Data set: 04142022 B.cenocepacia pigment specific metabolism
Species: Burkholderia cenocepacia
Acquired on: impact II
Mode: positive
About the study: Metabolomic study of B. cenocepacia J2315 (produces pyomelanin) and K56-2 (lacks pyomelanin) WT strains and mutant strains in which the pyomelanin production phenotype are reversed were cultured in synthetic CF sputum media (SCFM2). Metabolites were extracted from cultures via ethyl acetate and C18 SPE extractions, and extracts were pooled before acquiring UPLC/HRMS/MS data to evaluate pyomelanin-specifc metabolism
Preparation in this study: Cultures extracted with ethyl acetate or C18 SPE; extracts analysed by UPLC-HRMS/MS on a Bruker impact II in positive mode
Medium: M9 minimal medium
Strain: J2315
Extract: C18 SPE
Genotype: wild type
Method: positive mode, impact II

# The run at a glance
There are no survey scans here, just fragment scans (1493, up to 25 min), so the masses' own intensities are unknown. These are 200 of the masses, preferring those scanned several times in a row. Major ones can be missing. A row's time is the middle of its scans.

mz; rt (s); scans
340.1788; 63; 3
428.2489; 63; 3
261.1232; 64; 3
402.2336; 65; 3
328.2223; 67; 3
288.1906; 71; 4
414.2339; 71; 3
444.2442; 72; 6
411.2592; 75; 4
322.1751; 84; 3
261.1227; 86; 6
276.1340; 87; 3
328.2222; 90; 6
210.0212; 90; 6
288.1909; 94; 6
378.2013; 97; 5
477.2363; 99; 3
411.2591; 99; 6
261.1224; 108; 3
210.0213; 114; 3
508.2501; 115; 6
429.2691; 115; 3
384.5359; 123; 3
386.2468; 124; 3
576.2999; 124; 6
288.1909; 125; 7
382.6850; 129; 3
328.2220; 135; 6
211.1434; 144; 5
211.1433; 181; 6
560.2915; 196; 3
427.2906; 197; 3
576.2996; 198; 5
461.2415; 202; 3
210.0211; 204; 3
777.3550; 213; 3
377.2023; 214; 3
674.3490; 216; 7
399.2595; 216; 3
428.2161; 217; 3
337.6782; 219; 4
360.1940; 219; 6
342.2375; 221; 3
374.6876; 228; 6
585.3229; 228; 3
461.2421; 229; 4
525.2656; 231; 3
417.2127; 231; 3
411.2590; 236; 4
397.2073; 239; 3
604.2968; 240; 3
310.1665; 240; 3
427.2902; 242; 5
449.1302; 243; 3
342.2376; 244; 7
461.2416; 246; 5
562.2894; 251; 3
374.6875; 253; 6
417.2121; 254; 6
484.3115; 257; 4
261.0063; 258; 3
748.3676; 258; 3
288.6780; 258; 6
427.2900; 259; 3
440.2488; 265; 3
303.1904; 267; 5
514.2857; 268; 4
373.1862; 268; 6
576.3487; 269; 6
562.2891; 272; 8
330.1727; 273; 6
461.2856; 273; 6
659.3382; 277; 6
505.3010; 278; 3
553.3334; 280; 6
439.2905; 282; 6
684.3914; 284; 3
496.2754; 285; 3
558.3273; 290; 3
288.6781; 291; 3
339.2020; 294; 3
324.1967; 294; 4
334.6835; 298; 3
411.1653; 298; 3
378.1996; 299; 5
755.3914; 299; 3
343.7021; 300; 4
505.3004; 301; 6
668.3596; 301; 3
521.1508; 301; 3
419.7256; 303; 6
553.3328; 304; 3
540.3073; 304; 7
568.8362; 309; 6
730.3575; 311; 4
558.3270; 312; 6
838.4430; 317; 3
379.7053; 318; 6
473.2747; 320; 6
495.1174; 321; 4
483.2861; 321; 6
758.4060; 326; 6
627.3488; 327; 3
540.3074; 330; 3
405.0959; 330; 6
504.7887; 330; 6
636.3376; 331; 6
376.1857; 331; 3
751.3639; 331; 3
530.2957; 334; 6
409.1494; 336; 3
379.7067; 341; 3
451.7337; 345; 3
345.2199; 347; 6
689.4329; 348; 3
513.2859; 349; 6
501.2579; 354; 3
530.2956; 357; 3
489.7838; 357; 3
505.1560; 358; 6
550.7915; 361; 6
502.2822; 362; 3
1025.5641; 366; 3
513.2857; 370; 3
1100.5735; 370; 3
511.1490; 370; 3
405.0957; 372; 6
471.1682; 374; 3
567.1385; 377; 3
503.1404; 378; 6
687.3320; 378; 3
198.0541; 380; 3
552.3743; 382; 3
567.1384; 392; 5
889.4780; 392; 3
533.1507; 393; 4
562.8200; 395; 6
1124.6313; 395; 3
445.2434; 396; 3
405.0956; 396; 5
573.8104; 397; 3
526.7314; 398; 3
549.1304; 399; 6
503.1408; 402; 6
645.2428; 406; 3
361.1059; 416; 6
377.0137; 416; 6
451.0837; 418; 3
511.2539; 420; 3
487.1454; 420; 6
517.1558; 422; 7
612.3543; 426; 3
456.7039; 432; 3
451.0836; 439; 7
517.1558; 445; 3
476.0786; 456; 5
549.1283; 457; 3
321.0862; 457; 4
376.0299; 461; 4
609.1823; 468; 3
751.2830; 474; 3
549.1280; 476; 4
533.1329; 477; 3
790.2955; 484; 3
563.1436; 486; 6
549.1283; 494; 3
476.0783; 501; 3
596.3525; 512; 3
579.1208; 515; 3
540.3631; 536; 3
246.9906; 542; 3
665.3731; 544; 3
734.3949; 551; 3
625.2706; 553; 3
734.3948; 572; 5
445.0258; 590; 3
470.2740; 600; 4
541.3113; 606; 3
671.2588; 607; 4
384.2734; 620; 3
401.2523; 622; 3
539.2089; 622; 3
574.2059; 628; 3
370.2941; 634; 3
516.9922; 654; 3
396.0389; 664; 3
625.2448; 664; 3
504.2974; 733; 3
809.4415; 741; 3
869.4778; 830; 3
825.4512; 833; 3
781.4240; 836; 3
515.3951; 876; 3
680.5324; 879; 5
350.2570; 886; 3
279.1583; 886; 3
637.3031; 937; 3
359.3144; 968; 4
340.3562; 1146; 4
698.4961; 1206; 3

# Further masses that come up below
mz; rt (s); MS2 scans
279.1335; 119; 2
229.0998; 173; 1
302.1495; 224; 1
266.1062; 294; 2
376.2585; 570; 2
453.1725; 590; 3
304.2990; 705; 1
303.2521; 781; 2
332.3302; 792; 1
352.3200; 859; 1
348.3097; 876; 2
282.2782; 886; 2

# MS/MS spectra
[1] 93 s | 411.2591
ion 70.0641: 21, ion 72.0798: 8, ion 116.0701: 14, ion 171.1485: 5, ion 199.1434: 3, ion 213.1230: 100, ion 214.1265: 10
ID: Likely CC(C)C(N)C(=O)NC(C(=O)N1CCCC1C(=O)N1CCCC1C(=O)O)C(C)C or a close isomer (C20H34N4O5, [M+H]+). Likely class: Polypeptides.
Peak assignments: 70.0641 C4H8N+; 72.0798 C4H10N+; 116.0701 C5H10NO2+; 171.1485 C9H19N2O+; 213.1230 C10H17N2O3+

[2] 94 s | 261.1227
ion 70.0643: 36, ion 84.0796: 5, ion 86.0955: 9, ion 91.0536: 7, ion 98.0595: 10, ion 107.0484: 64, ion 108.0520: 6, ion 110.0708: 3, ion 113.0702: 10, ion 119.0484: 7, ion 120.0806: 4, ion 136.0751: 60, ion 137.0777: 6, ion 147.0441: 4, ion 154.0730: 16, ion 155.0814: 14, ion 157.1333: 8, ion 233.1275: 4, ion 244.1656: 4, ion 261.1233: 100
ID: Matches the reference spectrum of cyclo(tyrosyl-prolyl). Formula C14H16N2O3, ion [M+H]+, structure O=C1C(Cc2ccc(O)cc2)N=C(O)C2CCCN12. Regioisomers cannot be ruled out by MS2. (Carboxylic acids and derivatives).
Peak assignments: 70.0643 C4H8N+ pyrrolinium (proline/pyrrolidine immonium); 91.0536 C7H7+ benzyl/tropylium; 98.0595 C5H8NO+; 107.0484 C7H7O+ hydroxybenzyl; 113.0702 C5H9N2O+; 119.0484 C8H7O+; 136.0751 C8H10NO+ tyrosine immonium; 147.0441 C9H7O2+; 154.0730 C7H10N2O2+•; 155.0814 C7H11N2O2+ from *C1N=C(O)C2CCCN2C1=O; 233.1275 C13H17N2O2+; 261.1233 C14H17N2O3+ (precursor)

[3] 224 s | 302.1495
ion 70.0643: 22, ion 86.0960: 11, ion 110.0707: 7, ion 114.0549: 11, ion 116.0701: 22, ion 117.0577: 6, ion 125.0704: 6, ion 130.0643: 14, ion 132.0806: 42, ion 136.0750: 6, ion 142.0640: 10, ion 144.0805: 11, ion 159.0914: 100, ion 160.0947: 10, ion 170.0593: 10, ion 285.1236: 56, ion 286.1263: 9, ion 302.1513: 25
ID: Likely trp-pro, NC(Cc1c[nH]c2ccccc12)C(=O)N1CCCC1C(=O)O or a close isomer (C16H19N3O3, [M+H]+). Likely class: Carboxylic acids and derivatives.
Peak assignments: 70.0643 C4H8N+; 86.0960 C5H12N+; 110.0707 C5H8N3+; 114.0549 C5H8NO2+; 116.0701 C5H10NO2+; 125.0704 C6H9N2O+; 130.0643 C9H8N+; 132.0806 C9H10N+; 136.0750 C8H10NO+; 142.0640 C10H8N+; 144.0805 C10H10N+; 159.0914 C10H11N2+; 170.0593 C11H8NO+; 302.1513 C16H20N3O3+ (precursor)

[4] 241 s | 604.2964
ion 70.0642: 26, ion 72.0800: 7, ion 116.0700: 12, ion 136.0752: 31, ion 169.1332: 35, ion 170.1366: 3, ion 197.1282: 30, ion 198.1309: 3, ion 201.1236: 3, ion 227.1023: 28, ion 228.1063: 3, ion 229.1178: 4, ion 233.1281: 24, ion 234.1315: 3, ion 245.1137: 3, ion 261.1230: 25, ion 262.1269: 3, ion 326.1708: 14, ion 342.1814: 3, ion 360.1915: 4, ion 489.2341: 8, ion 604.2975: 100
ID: Likely beta-casochemotide-1, CC(C)C(NC(=O)C1CCCN1C(=O)C(N)Cc1ccc(O)cc1)C(=O)NC(CCC(=O)O)C(=O)N1CCCC1C(=O)O or a close isomer (C29H41N5O9, [M+H]+). Likely class: Polypeptides.
Peak assignments: 70.0642 C4H8N+; 72.0800 C4H10N+; 116.0700 C5H10NO2+; 136.0752 C8H10NO+; 169.1332 C9H17N2O+; 197.1282 C10H17N2O2+; 201.1236 C9H17N2O3+; 227.1023 C10H15N2O4+; 229.1178 C10H17N2O4+; 233.1281 C13H17N2O2+; 261.1230 C14H17N2O3+; 604.2975 C29H42N5O9+ (precursor)

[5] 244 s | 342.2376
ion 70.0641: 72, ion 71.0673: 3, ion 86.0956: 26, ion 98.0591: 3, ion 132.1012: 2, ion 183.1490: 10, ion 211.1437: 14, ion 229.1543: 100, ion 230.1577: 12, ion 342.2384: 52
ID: Putatively diprotin A (C17H31N3O4, [M+H]+): CCC(C)C(N)C(=O)N1CCCC1C(=O)NC(C(=O)O)C(C)CC No standard was run, so an isomer is possible. Class: Organic acids and derivatives > Carboxylic acids and derivatives.
Peak assignments: 70.0641 C4H8N+; 86.0956 C5H12N+; 98.0591 C5H8NO+; 132.1012 C6H14NO2+; 183.1490 C10H19N2O+; 211.1437 C11H19N2O2+; 229.1543 C11H21N2O3+; 342.2384 C17H32N3O4+ (precursor)

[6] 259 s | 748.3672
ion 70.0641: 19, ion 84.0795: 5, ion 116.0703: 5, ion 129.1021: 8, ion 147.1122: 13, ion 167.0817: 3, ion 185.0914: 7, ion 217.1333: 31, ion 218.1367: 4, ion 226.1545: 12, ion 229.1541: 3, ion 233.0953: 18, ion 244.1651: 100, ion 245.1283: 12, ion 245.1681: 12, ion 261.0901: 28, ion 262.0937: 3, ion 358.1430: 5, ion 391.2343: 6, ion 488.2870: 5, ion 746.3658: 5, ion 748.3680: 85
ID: Likely CSCCC(NC(=O)C(N)CCC(=O)O)C(=O)N1CCCC1C(=O)NC(Cc1ccccc1)C(=O)N1CCCC1C(=O)NC(CCCCN)C(=O)O or a close isomer (C35H53N7O9S, [M+H]+). Likely class: Polypeptides.
Peak assignments: 70.0641 C4H8N+; 84.0795 C5H10N+; 116.0703 C5H10NO2+; 129.1021 C6H13N2O+; 147.1122 C6H15N2O2+; 185.0914 C8H13N2O3+; 217.1333 C13H17N2O+; 226.1545 C11H20N3O2+; 244.1651 C11H22N3O3+; 245.1283 C14H17N2O2+

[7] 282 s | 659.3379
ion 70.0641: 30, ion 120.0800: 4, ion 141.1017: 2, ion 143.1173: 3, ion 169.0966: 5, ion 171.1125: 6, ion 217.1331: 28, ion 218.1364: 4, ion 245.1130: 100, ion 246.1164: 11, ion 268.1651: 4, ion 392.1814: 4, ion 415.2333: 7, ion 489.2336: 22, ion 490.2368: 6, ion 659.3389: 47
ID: Likely CC(NC(=O)C(N)C(C)C)C(=O)N1CCCC1C(=O)NC(Cc1ccccc1)C(=O)N1CCCC1C(=O)NC(CCC(=O)O)C(=O)O or a close isomer (C32H46N6O9, [M+H]+). Likely class: Carboxylic acids and derivatives.
Peak assignments: 70.0641 C4H8N+; 169.0966 C8H13N2O2+; 171.1125 C8H15N2O2+; 217.1331 C13H17N2O+; 268.1651 C13H22N3O3+; 415.2333 C22H31N4O4+; 489.2336 C24H33N4O7+; 659.3389 C32H47N6O9+ (precursor)

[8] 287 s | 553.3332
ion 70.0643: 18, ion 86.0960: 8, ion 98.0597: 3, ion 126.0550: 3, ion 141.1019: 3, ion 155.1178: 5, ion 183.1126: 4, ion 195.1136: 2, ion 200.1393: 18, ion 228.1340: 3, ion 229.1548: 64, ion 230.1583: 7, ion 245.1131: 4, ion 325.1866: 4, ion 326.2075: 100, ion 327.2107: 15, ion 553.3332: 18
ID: [M+H]+ of C26H44N6O7; a weak lead is CCC(C)C(NC(=O)C(N)CC(N)=O)C(=O)N1CCCC1C(=O)N1CCCC1C(=O)NC(CC(C)C)C(=O)O or something close to it. Likely class: Polypeptides.
Peak assignments: 70.0643 C4H8N+; 86.0960 C5H12N+; 155.1178 C8H15N2O+; 183.1126 C9H15N2O2+; 200.1393 C9H18N3O2+; 325.1866 C15H25N4O4+; 553.3332 C26H45N6O7+ (precursor)

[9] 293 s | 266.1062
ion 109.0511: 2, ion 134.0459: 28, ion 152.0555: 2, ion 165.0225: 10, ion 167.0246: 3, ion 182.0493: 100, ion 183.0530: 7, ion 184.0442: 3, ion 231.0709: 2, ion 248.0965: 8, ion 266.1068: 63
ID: [M+H]+ of C11H15N5OS, probably CSc1nc(NCC=C(C)CO)c2[nH]cnc2n1. Likely class: Imidazopyrimidines.
Peak assignments: 134.0459 C5H4N5+; 165.0225 C6H5N4S+ from *c1nc(SC)nc2nc[nH]c12; 182.0493 C6H8N5S+ from *Nc1nc(SC)nc2nc[nH]c12; 248.0965 C11H14N5S+; 266.1068 C11H16N5OS+ (precursor)
Ranked candidates for C11H15N5OS [M+H]+: 0.73 CSc1nc(NCC=C(C)CO)c2[nH]cnc2n1; 0.27 not listed

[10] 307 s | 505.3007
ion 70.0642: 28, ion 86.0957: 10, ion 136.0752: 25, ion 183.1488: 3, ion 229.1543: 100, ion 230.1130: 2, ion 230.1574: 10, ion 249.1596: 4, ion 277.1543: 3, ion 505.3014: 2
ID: [M+H]+ of C26H40N4O6; a weak lead is CCC(C)C(NC(=O)C1CCCN1C(=O)C(NC(=O)C(N)Cc1ccc(O)cc1)C(C)CC)C(=O)O or something close to it.
Peak assignments: 70.0642 C4H8N+; 86.0957 C5H12N+; 136.0752 C8H10NO+; 229.1543 C11H21N2O3+; 249.1596 C14H21N2O2+; 505.3014 C26H41N4O6+ (precursor)

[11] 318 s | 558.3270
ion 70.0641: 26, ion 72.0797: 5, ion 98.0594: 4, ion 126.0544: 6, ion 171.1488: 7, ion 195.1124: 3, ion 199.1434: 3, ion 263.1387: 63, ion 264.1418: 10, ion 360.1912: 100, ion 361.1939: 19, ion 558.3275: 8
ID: Likely CC(C)C(N)C(=O)NC(C(=O)N1CCCC1C(=O)N1CCCC1C(=O)NC(Cc1ccccc1)C(=O)O)C(C)C or a close isomer (C29H43N5O6, [M+H]+). Likely class: Polypeptides.
Peak assignments: 70.0641 C4H8N+; 72.0797 C4H10N+; 126.0544 C6H8NO2+; 171.1488 C9H19N2O+; 263.1387 C14H19N2O3+; 360.1912 C19H26N3O4+; 558.3275 C29H44N5O6+ (precursor)

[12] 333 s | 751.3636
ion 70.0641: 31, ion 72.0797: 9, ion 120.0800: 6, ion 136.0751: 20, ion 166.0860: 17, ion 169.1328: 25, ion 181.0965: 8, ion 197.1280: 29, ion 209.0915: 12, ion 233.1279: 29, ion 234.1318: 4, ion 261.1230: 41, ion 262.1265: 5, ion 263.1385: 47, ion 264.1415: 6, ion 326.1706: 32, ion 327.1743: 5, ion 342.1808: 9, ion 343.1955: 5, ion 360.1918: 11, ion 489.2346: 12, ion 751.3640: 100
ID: Likely CC(C)C(NC(=O)C1CCCN1C(=O)C(N)Cc1ccc(O)cc1)C(=O)NC(CCC(=O)O)C(=O)N1CCCC1C(=O)NC(Cc1ccccc1)C(=O)O or a close isomer (C38H50N6O10, [M+H]+).
Peak assignments: 70.0641 C4H8N+; 72.0797 C4H10N+; 120.0800 C8H10N+; 136.0751 C8H10NO+; 166.0860 C9H12NO2+; 169.1328 C9H17N2O+; 181.0965 C9H13N2O2+; 197.1280 C10H17N2O2+; 209.0915 C10H13N2O3+; 233.1279 C13H17N2O2+; 261.1230 C14H17N2O3+; 263.1385 C14H19N2O3+; 326.1706 C15H24N3O5+; 342.1808 C19H24N3O3+; 751.3640 C38H51N6O10+ (precursor)

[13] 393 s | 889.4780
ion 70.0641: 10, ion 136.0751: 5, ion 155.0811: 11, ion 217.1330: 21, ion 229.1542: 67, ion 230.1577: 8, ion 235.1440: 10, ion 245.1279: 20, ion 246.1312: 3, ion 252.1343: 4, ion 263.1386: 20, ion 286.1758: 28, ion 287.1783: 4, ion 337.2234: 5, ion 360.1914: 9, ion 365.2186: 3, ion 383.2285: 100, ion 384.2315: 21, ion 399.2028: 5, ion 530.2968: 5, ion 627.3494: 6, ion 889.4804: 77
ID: [M+H]+ of C46H64N8O10; a weak lead is CCC(C)C(NC(=O)C1CCCN1C(=O)CNC(=O)C1CCCN1C(=O)C(Cc1ccccc1)NC(=O)C1CCCN1C(=O)C(Cc1ccc(O)cc1)NC(=O)C(N)C(C)C)C(=O)O or something close to it. Likely class: Carboxylic acids and derivatives.
Peak assignments: 70.0641 C4H8N+; 136.0751 C8H10NO+; 155.0811 C7H11N2O2+; 217.1330 C13H17N2O+; 229.1542 C11H21N2O3+; 235.1440 C13H19N2O2+; 245.1279 C14H17N2O2+; 263.1386 C14H19N2O3+; 399.2028 C22H23N8+; 889.4804 C46H65N8O10+ (precursor)
Ranked candidates for C46H64N8O10 [M+H]+: 0.38 CCC(C)C(NC(=O)C1CCCN1C(=O)CNC(=O)C1CCCN1C(=O)C(Cc1ccccc1)NC(=O)C1CCCN1C(=O)C(Cc1ccc(O)cc1)NC(=O)C(N)C(C)C)C(=O)O; 0.62 not listed

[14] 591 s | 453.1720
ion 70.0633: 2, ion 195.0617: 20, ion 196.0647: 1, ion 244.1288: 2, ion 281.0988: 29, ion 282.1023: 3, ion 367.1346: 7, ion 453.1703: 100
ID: [M+Na]+ of C20H30O10; best candidate, uncertain: CC1CC(=O)OC(C)CC(=O)OC(C)CC(=O)OC(C)CC(=O)OC(C)CC(=O)O1. Likely class: Carboxylic acids and derivatives.
Peak assignments: 195.0617 C8H12NaO4+; 281.0988 C12H18NaO6+; 367.1346 C16H24NaO8+; 453.1703 C20H30NaO10+ (precursor)
Ranked candidates for C20H30O10 [M+Na]+: 0.51 CC1CC(=O)OC(C)CC(=O)OC(C)CC(=O)OC(C)CC(=O)OC(C)CC(=O)O1; 0.04 CCC1OC(=O)C(CC)OC(=O)C(CC)OC(=O)C(CC)OC(=O)C(CC)OC1=O; 0.45 not listed

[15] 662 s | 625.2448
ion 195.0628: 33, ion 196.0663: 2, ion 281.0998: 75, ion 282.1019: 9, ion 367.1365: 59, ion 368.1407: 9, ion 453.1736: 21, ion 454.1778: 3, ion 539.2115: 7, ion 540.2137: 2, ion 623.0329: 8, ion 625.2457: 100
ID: [M+Na]+ of C28H42O14; best candidate, uncertain: CC1CC(=O)OC(C)CC(=O)OC(C)CC(=O)OC(C)CC(=O)OC(C)CC(=O)OC(C)CC(=O)OC(C)CC(=O)O1. Likely class: Carboxylic acids and derivatives.
Peak assignments: 195.0628 C8H12NaO4+; 281.0998 C14H17O6+; 367.1365 C18H23O8+; 453.1736 C22H29O10+; 539.2115 C26H35O12+; 625.2457 C28H42NaO14+ (precursor)
Ranked candidates for C28H42O14 [M+Na]+: 0.59 CC1CC(=O)OC(C)CC(=O)OC(C)CC(=O)OC(C)CC(=O)OC(C)CC(=O)OC(C)CC(=O)OC(C)CC(=O)O1; 0.06 CCC1OC(=O)C(CC)OC(=O)C(CC)OC(=O)C(CC)OC(=O)C(CC)OC(=O)C(CC)OC(=O)C(CC)OC1=O; 0.35 not listed

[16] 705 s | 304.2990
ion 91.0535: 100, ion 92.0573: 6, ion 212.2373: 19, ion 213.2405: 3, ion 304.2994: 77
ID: [M]+ of C21H38N: Benzododecinium, CCCCCCCCCCCC[N+](C)(C)Cc1ccccc1, or an isomer much like it. Likely class: Benzene and substituted derivatives.
Peak assignments: 91.0535 C7H7+; 212.2373 C14H30N+; 304.2994 C21H38N+ (precursor)

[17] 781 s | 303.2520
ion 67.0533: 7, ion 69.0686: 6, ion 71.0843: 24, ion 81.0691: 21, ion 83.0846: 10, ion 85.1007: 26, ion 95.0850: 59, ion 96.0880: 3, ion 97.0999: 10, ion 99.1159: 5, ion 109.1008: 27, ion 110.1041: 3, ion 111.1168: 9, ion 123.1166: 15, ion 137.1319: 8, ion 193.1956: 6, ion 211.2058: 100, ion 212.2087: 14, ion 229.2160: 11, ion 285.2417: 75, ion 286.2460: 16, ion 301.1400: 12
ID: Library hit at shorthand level: MG 14:0 | C17H34O4 | [M+H]+. Class: monoacylglycerol.
Peak assignments: 67.0533 C5H7+; 69.0686 C5H9+; 71.0843 C5H11+; 81.0691 C6H9+; 83.0846 C6H11+; 85.1007 C6H13+; 95.0850 C7H11+; 97.0999 C7H13+; 109.1008 C8H13+; 111.1168 C8H15+; 123.1166 C9H15+; 137.1319 C10H17+; 229.2160 C14H29O2+; 285.2417 C17H33O3+

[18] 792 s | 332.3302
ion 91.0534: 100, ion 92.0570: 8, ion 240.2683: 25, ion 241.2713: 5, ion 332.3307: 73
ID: [M]+ of C23H42N: Benzyl-dimethyl-tetradecylammonium, CCCCCCCCCCCCCC[N+](C)(C)Cc1ccccc1, or an isomer much like it. Likely class: Benzene and substituted derivatives.
Peak assignments: 91.0534 C7H7+; 240.2683 C16H34N+; 332.3307 C23H42N+ (precursor)

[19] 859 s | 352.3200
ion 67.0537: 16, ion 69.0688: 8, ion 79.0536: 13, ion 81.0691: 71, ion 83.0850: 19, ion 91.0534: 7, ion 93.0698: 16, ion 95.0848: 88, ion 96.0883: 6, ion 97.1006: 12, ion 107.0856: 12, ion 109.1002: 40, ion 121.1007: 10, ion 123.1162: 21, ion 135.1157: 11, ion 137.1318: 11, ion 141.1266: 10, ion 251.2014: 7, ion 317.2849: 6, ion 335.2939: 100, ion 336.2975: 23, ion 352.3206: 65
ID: Tentatively the lipid FA 22:3 (C22H38O2, [M+NH4]+).
Peak assignments: 67.0537 C5H7+; 69.0688 C5H9+; 79.0536 C6H7+; 81.0691 C6H9+; 83.0850 C6H11+; 91.0534 C7H7+; 93.0698 C7H9+; 95.0848 C7H11+; 97.1006 C7H13+; 107.0856 C8H11+; 109.1002 C8H13+; 121.1007 C9H13+; 123.1162 C9H15+; 135.1157 C10H15+; 137.1318 C10H17+; 141.1266 C9H17O+; 335.2939 C22H39O2+; 352.3206 C22H42NO2+ (precursor)

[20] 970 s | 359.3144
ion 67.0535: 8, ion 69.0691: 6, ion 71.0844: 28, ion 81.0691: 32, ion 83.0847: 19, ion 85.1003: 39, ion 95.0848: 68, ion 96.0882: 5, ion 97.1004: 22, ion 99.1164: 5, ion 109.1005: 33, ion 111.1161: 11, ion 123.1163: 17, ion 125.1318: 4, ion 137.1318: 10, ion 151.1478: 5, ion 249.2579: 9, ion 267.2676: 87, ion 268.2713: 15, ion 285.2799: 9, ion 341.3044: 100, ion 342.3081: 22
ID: C21H42O4, seen as [M+H]+: MG 18:0. The spectrum gives chain length, not branching or attachment site. Class: monoacylglycerol.
Peak assignments: 67.0535 C5H7+; 69.0691 C5H9+; 71.0844 C5H11+; 81.0691 C6H9+; 83.0847 C6H11+; 85.1003 C6H13+; 95.0848 C7H11+; 97.1004 C7H13+; 99.1164 C7H15+; 109.1005 C8H13+; 111.1161 C8H15+; 123.1163 C9H15+; 125.1318 C9H17+; 137.1318 C10H17+; 151.1478 C11H19+; 267.2676 C18H35O+; 341.3044 C21H41O3+

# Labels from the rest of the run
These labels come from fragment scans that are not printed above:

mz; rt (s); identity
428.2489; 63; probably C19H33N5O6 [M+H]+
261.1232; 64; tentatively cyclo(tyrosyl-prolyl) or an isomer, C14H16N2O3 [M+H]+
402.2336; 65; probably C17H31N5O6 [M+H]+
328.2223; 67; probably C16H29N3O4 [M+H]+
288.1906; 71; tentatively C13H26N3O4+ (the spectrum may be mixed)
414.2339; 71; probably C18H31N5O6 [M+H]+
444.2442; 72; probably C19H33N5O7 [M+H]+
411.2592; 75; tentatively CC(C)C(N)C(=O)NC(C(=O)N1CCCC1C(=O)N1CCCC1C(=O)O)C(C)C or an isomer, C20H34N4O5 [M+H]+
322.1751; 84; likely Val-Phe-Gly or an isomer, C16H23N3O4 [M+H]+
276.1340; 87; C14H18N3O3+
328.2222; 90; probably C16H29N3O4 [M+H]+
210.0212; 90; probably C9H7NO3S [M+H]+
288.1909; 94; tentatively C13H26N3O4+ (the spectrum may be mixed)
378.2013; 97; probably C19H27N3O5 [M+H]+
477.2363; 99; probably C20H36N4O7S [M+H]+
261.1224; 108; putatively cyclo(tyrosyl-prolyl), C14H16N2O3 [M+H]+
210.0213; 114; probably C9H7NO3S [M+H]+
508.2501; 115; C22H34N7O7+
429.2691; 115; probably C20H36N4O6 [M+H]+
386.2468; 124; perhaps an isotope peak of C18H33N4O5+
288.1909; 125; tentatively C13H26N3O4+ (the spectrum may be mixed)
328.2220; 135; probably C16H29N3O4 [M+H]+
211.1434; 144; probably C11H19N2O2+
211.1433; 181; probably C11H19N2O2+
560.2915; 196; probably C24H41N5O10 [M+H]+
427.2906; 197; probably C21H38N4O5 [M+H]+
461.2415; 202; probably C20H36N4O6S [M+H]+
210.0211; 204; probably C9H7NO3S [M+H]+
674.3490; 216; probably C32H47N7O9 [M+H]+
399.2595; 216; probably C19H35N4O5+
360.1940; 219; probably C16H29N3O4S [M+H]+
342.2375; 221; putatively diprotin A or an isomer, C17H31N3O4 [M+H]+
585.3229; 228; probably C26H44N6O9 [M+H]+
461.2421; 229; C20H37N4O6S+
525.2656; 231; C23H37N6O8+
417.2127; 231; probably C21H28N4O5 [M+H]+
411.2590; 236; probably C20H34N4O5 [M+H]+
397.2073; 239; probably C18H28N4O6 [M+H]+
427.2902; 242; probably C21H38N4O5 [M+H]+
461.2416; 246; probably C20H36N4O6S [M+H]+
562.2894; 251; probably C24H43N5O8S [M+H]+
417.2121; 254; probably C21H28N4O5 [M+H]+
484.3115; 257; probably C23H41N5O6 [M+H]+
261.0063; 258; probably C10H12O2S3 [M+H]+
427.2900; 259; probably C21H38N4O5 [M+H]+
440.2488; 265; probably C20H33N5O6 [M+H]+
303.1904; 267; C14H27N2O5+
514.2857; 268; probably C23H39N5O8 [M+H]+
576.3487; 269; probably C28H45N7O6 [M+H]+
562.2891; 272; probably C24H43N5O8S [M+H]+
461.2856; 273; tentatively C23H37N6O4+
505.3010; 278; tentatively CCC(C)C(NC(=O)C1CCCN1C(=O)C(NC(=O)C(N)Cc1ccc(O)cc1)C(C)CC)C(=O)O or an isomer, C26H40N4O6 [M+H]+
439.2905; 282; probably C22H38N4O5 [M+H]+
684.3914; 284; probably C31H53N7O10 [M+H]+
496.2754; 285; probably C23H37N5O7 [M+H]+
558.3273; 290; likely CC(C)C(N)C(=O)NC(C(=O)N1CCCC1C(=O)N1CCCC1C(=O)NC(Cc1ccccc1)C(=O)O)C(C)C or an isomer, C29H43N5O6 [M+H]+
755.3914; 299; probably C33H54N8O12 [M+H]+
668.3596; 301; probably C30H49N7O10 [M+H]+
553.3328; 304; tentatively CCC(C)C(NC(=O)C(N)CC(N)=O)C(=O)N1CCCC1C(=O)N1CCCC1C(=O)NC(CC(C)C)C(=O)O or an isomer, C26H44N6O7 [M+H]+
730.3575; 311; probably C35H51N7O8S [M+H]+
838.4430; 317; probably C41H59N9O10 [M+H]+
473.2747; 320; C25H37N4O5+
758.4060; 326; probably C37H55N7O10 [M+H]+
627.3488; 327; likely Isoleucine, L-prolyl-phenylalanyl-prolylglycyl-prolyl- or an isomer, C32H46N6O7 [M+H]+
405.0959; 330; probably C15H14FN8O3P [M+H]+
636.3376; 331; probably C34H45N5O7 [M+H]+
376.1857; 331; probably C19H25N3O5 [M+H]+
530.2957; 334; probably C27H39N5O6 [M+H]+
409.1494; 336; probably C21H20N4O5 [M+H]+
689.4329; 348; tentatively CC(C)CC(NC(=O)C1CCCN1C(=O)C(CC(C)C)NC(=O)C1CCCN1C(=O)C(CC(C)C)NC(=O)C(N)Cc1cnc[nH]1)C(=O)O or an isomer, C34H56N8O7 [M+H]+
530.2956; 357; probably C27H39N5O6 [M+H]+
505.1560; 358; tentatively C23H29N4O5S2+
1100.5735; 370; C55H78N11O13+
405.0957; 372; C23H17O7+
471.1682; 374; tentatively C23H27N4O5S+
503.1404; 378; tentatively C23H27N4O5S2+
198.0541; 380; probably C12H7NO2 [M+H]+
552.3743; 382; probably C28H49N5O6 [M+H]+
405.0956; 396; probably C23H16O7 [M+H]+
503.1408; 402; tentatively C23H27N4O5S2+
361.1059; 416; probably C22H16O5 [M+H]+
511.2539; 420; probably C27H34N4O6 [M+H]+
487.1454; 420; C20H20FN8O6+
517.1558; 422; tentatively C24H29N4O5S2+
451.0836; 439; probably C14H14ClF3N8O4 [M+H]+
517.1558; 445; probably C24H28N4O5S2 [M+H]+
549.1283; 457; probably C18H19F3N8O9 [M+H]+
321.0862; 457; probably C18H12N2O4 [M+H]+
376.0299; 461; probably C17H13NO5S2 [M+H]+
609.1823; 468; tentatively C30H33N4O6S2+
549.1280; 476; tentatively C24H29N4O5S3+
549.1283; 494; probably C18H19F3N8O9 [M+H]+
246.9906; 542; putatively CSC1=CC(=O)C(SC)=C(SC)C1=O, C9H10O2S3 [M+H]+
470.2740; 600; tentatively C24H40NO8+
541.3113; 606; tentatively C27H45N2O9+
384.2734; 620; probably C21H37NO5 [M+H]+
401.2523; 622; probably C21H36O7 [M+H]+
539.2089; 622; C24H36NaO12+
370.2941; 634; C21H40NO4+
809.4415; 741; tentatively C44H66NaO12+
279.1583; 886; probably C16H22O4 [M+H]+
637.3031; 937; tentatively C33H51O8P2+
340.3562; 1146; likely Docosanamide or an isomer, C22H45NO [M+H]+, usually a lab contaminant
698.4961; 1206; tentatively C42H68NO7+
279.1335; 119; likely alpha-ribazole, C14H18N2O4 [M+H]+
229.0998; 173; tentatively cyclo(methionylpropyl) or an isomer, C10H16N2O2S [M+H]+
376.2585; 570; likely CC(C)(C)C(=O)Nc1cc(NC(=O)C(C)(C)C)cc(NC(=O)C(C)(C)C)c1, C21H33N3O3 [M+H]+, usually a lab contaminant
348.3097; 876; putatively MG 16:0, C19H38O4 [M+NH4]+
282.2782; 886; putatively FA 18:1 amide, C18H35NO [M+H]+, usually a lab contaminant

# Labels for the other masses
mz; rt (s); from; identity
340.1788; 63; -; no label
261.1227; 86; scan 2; putatively cyclo(tyrosyl-prolyl), C14H16N2O3 [M+H]+
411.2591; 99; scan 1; likely CC(C)C(N)C(=O)NC(C(=O)N1CCCC1C(=O)N1CCCC1C(=O)O)C(C)C or an isomer, C20H34N4O5 [M+H]+
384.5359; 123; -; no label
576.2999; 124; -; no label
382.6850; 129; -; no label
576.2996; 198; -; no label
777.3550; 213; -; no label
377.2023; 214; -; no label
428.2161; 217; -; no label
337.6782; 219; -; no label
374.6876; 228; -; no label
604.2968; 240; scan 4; likely beta-casochemotide-1 or an isomer, C29H41N5O9 [M+H]+
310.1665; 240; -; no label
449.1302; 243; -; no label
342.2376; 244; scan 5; putatively diprotin A or an isomer, C17H31N3O4 [M+H]+
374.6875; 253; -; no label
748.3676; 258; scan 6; likely CSCCC(NC(=O)C(N)CCC(=O)O)C(=O)N1CCCC1C(=O)NC(Cc1ccccc1)C(=O)N1CCCC1C(=O)NC(CCCCN)C(=O)O or an isomer, C35H53N7O9S [M+H]+
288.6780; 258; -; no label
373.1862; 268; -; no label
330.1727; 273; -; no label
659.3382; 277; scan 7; likely CC(NC(=O)C(N)C(C)C)C(=O)N1CCCC1C(=O)NC(Cc1ccccc1)C(=O)N1CCCC1C(=O)NC(CCC(=O)O)C(=O)O or an isomer, C32H46N6O9 [M+H]+
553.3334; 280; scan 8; tentatively CCC(C)C(NC(=O)C(N)CC(N)=O)C(=O)N1CCCC1C(=O)N1CCCC1C(=O)NC(CC(C)C)C(=O)O or an isomer, C26H44N6O7 [M+H]+
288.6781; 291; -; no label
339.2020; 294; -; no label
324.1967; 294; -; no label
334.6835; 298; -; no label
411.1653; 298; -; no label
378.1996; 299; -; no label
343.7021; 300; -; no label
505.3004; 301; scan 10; tentatively CCC(C)C(NC(=O)C1CCCN1C(=O)C(NC(=O)C(N)Cc1ccc(O)cc1)C(C)CC)C(=O)O or an isomer, C26H40N4O6 [M+H]+
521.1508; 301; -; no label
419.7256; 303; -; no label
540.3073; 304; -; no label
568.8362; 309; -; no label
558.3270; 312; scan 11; likely CC(C)C(N)C(=O)NC(C(=O)N1CCCC1C(=O)N1CCCC1C(=O)NC(Cc1ccccc1)C(=O)O)C(C)C or an isomer, C29H43N5O6 [M+H]+
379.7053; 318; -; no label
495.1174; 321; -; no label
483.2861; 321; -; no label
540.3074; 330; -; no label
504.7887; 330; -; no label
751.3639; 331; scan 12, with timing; likely CC(C)C(NC(=O)C1CCCN1C(=O)C(N)Cc1ccc(O)cc1)C(=O)NC(CCC(=O)O)C(=O)N1CCCC1C(=O)NC(Cc1ccccc1)C(=O)O or an isomer, C38H50N6O10 [M+H]+, though it may just be [2M+H]+ of the molecule that gives 376.1857 (C19H25N3O5)
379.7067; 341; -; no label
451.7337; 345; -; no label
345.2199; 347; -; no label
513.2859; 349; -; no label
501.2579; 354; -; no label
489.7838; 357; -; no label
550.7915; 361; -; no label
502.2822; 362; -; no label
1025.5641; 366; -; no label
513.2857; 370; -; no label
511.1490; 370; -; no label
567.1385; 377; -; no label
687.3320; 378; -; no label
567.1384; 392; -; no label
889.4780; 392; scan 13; tentatively CCC(C)C(NC(=O)C1CCCN1C(=O)CNC(=O)C1CCCN1C(=O)C(Cc1ccccc1)NC(=O)C1CCCN1C(=O)C(Cc1ccc(O)cc1)NC(=O)C(N)C(C)C)C(=O)O or an isomer, C46H64N8O10 [M+H]+
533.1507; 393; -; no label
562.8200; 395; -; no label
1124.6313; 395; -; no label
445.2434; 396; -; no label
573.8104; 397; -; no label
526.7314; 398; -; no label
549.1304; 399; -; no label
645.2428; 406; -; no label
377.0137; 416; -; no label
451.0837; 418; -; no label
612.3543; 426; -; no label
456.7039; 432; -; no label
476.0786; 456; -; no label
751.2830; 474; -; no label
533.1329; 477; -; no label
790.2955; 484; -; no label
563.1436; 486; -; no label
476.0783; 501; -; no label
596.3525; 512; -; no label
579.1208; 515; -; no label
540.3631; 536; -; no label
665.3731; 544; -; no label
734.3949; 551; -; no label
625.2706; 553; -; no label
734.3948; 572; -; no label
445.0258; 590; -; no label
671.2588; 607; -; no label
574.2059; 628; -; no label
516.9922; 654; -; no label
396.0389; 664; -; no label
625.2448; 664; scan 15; tentatively CC1CC(=O)OC(C)CC(=O)OC(C)CC(=O)OC(C)CC(=O)OC(C)CC(=O)OC(C)CC(=O)OC(C)CC(=O)O1, C28H42O14 [M+Na]+, usually a lab contaminant
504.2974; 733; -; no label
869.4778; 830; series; probably a PEG-type polymer or detergent, in a series with steps of C2H4O
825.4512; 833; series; probably a PEG-type polymer or detergent, in a series with steps of C2H4O
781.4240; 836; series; probably a PEG-type polymer or detergent, in a series with steps of C2H4O
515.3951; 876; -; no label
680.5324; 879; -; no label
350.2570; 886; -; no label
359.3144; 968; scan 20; putatively MG 18:0, C21H42O4 [M+H]+
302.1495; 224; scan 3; likely trp-pro or an isomer, C16H19N3O3 [M+H]+
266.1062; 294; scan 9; likely CSc1nc(NCC=C(C)CO)c2[nH]cnc2n1, C11H15N5OS [M+H]+
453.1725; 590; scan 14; tentatively CC1CC(=O)OC(C)CC(=O)OC(C)CC(=O)OC(C)CC(=O)OC(C)CC(=O)O1, C20H30O10 [M+Na]+, usually a lab contaminant
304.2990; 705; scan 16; Benzododecinium or an isomer, C21H38N [M]+, usually a lab contaminant
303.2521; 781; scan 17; putatively MG 14:0, C17H34O4 [M+H]+
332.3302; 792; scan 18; Benzyl-dimethyl-tetradecylammonium or an isomer, C23H42N [M]+, usually a lab contaminant
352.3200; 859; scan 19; tentatively FA 22:3, C22H38O2 [M+NH4]+

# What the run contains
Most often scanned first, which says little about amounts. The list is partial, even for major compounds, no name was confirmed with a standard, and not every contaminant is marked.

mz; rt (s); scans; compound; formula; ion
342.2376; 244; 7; putatively diprotin A or an isomer; C17H31N3O4; [M+H]+
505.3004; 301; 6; tentatively CCC(C)C(NC(=O)C1CCCN1C(=O)C(NC(=O)C(N)Cc1ccc(O)cc1)C(C)CC)C(=O)O or an isomer; C26H40N4O6; [M+H]+
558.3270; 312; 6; likely CC(C)C(N)C(=O)NC(C(=O)N1CCCC1C(=O)N1CCCC1C(=O)NC(Cc1ccccc1)C(=O)O)C(C)C or an isomer; C29H43N5O6; [M+H]+
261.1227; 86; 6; putatively cyclo(tyrosyl-prolyl); C14H16N2O3; [M+H]+
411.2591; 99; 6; likely CC(C)C(N)C(=O)NC(C(=O)N1CCCC1C(=O)N1CCCC1C(=O)O)C(C)C or an isomer; C20H34N4O5; [M+H]+
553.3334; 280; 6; tentatively CCC(C)C(NC(=O)C(N)CC(N)=O)C(=O)N1CCCC1C(=O)N1CCCC1C(=O)NC(CC(C)C)C(=O)O or an isomer; C26H44N6O7; [M+H]+
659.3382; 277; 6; likely CC(NC(=O)C(N)C(C)C)C(=O)N1CCCC1C(=O)NC(Cc1ccccc1)C(=O)N1CCCC1C(=O)NC(CCC(=O)O)C(=O)O or an isomer; C32H46N6O9; [M+H]+
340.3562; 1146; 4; likely Docosanamide or an isomer, usually a lab contaminant; C22H45NO; [M+H]+
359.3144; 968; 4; putatively MG 18:0; C21H42O4; [M+H]+
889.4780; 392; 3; tentatively CCC(C)C(NC(=O)C1CCCN1C(=O)CNC(=O)C1CCCN1C(=O)C(Cc1ccccc1)NC(=O)C1CCCN1C(=O)C(Cc1ccc(O)cc1)NC(=O)C(N)C(C)C)C(=O)O or an isomer; C46H64N8O10; [M+H]+
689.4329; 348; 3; tentatively CC(C)CC(NC(=O)C1CCCN1C(=O)C(CC(C)C)NC(=O)C1CCCN1C(=O)C(CC(C)C)NC(=O)C(N)Cc1cnc[nH]1)C(=O)O or an isomer; C34H56N8O7; [M+H]+
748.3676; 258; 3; likely CSCCC(NC(=O)C(N)CCC(=O)O)C(=O)N1CCCC1C(=O)NC(Cc1ccccc1)C(=O)N1CCCC1C(=O)NC(CCCCN)C(=O)O or an isomer; C35H53N7O9S; [M+H]+
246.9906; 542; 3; putatively CSC1=CC(=O)C(SC)=C(SC)C1=O; C9H10O2S3; [M+H]+
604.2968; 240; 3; likely beta-casochemotide-1 or an isomer; C29H41N5O9; [M+H]+
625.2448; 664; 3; tentatively CC1CC(=O)OC(C)CC(=O)OC(C)CC(=O)OC(C)CC(=O)OC(C)CC(=O)OC(C)CC(=O)OC(C)CC(=O)O1, usually a lab contaminant; C28H42O14; [M+Na]+
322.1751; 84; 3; likely Val-Phe-Gly or an isomer; C16H23N3O4; [M+H]+
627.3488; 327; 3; likely Isoleucine, L-prolyl-phenylalanyl-prolylglycyl-prolyl- or an isomer; C32H46N6O7; [M+H]+
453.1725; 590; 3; tentatively CC1CC(=O)OC(C)CC(=O)OC(C)CC(=O)OC(C)CC(=O)OC(C)CC(=O)O1, usually a lab contaminant; C20H30O10; [M+Na]+
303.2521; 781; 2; putatively MG 14:0; C17H34O4; [M+H]+
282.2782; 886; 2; putatively FA 18:1 amide, usually a lab contaminant; C18H35NO; [M+H]+
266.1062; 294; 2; likely CSc1nc(NCC=C(C)CO)c2[nH]cnc2n1; C11H15N5OS; [M+H]+
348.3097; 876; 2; putatively MG 16:0; C19H38O4; [M+NH4]+
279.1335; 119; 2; likely alpha-ribazole; C14H18N2O4; [M+H]+
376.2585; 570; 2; likely CC(C)(C)C(=O)Nc1cc(NC(=O)C(C)(C)C)cc(NC(=O)C(C)(C)C)c1, usually a lab contaminant; C21H33N3O3; [M+H]+
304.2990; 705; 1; Benzododecinium or an isomer, usually a lab contaminant; C21H38N; [M]+
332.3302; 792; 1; Benzyl-dimethyl-tetradecylammonium or an isomer, usually a lab contaminant; C23H42N; [M]+
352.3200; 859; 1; tentatively FA 22:3; C22H38O2; [M+NH4]+
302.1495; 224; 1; likely trp-pro or an isomer; C16H19N3O3; [M+H]+
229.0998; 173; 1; tentatively cyclo(methionylpropyl) or an isomer; C10H16N2O2S; [M+H]+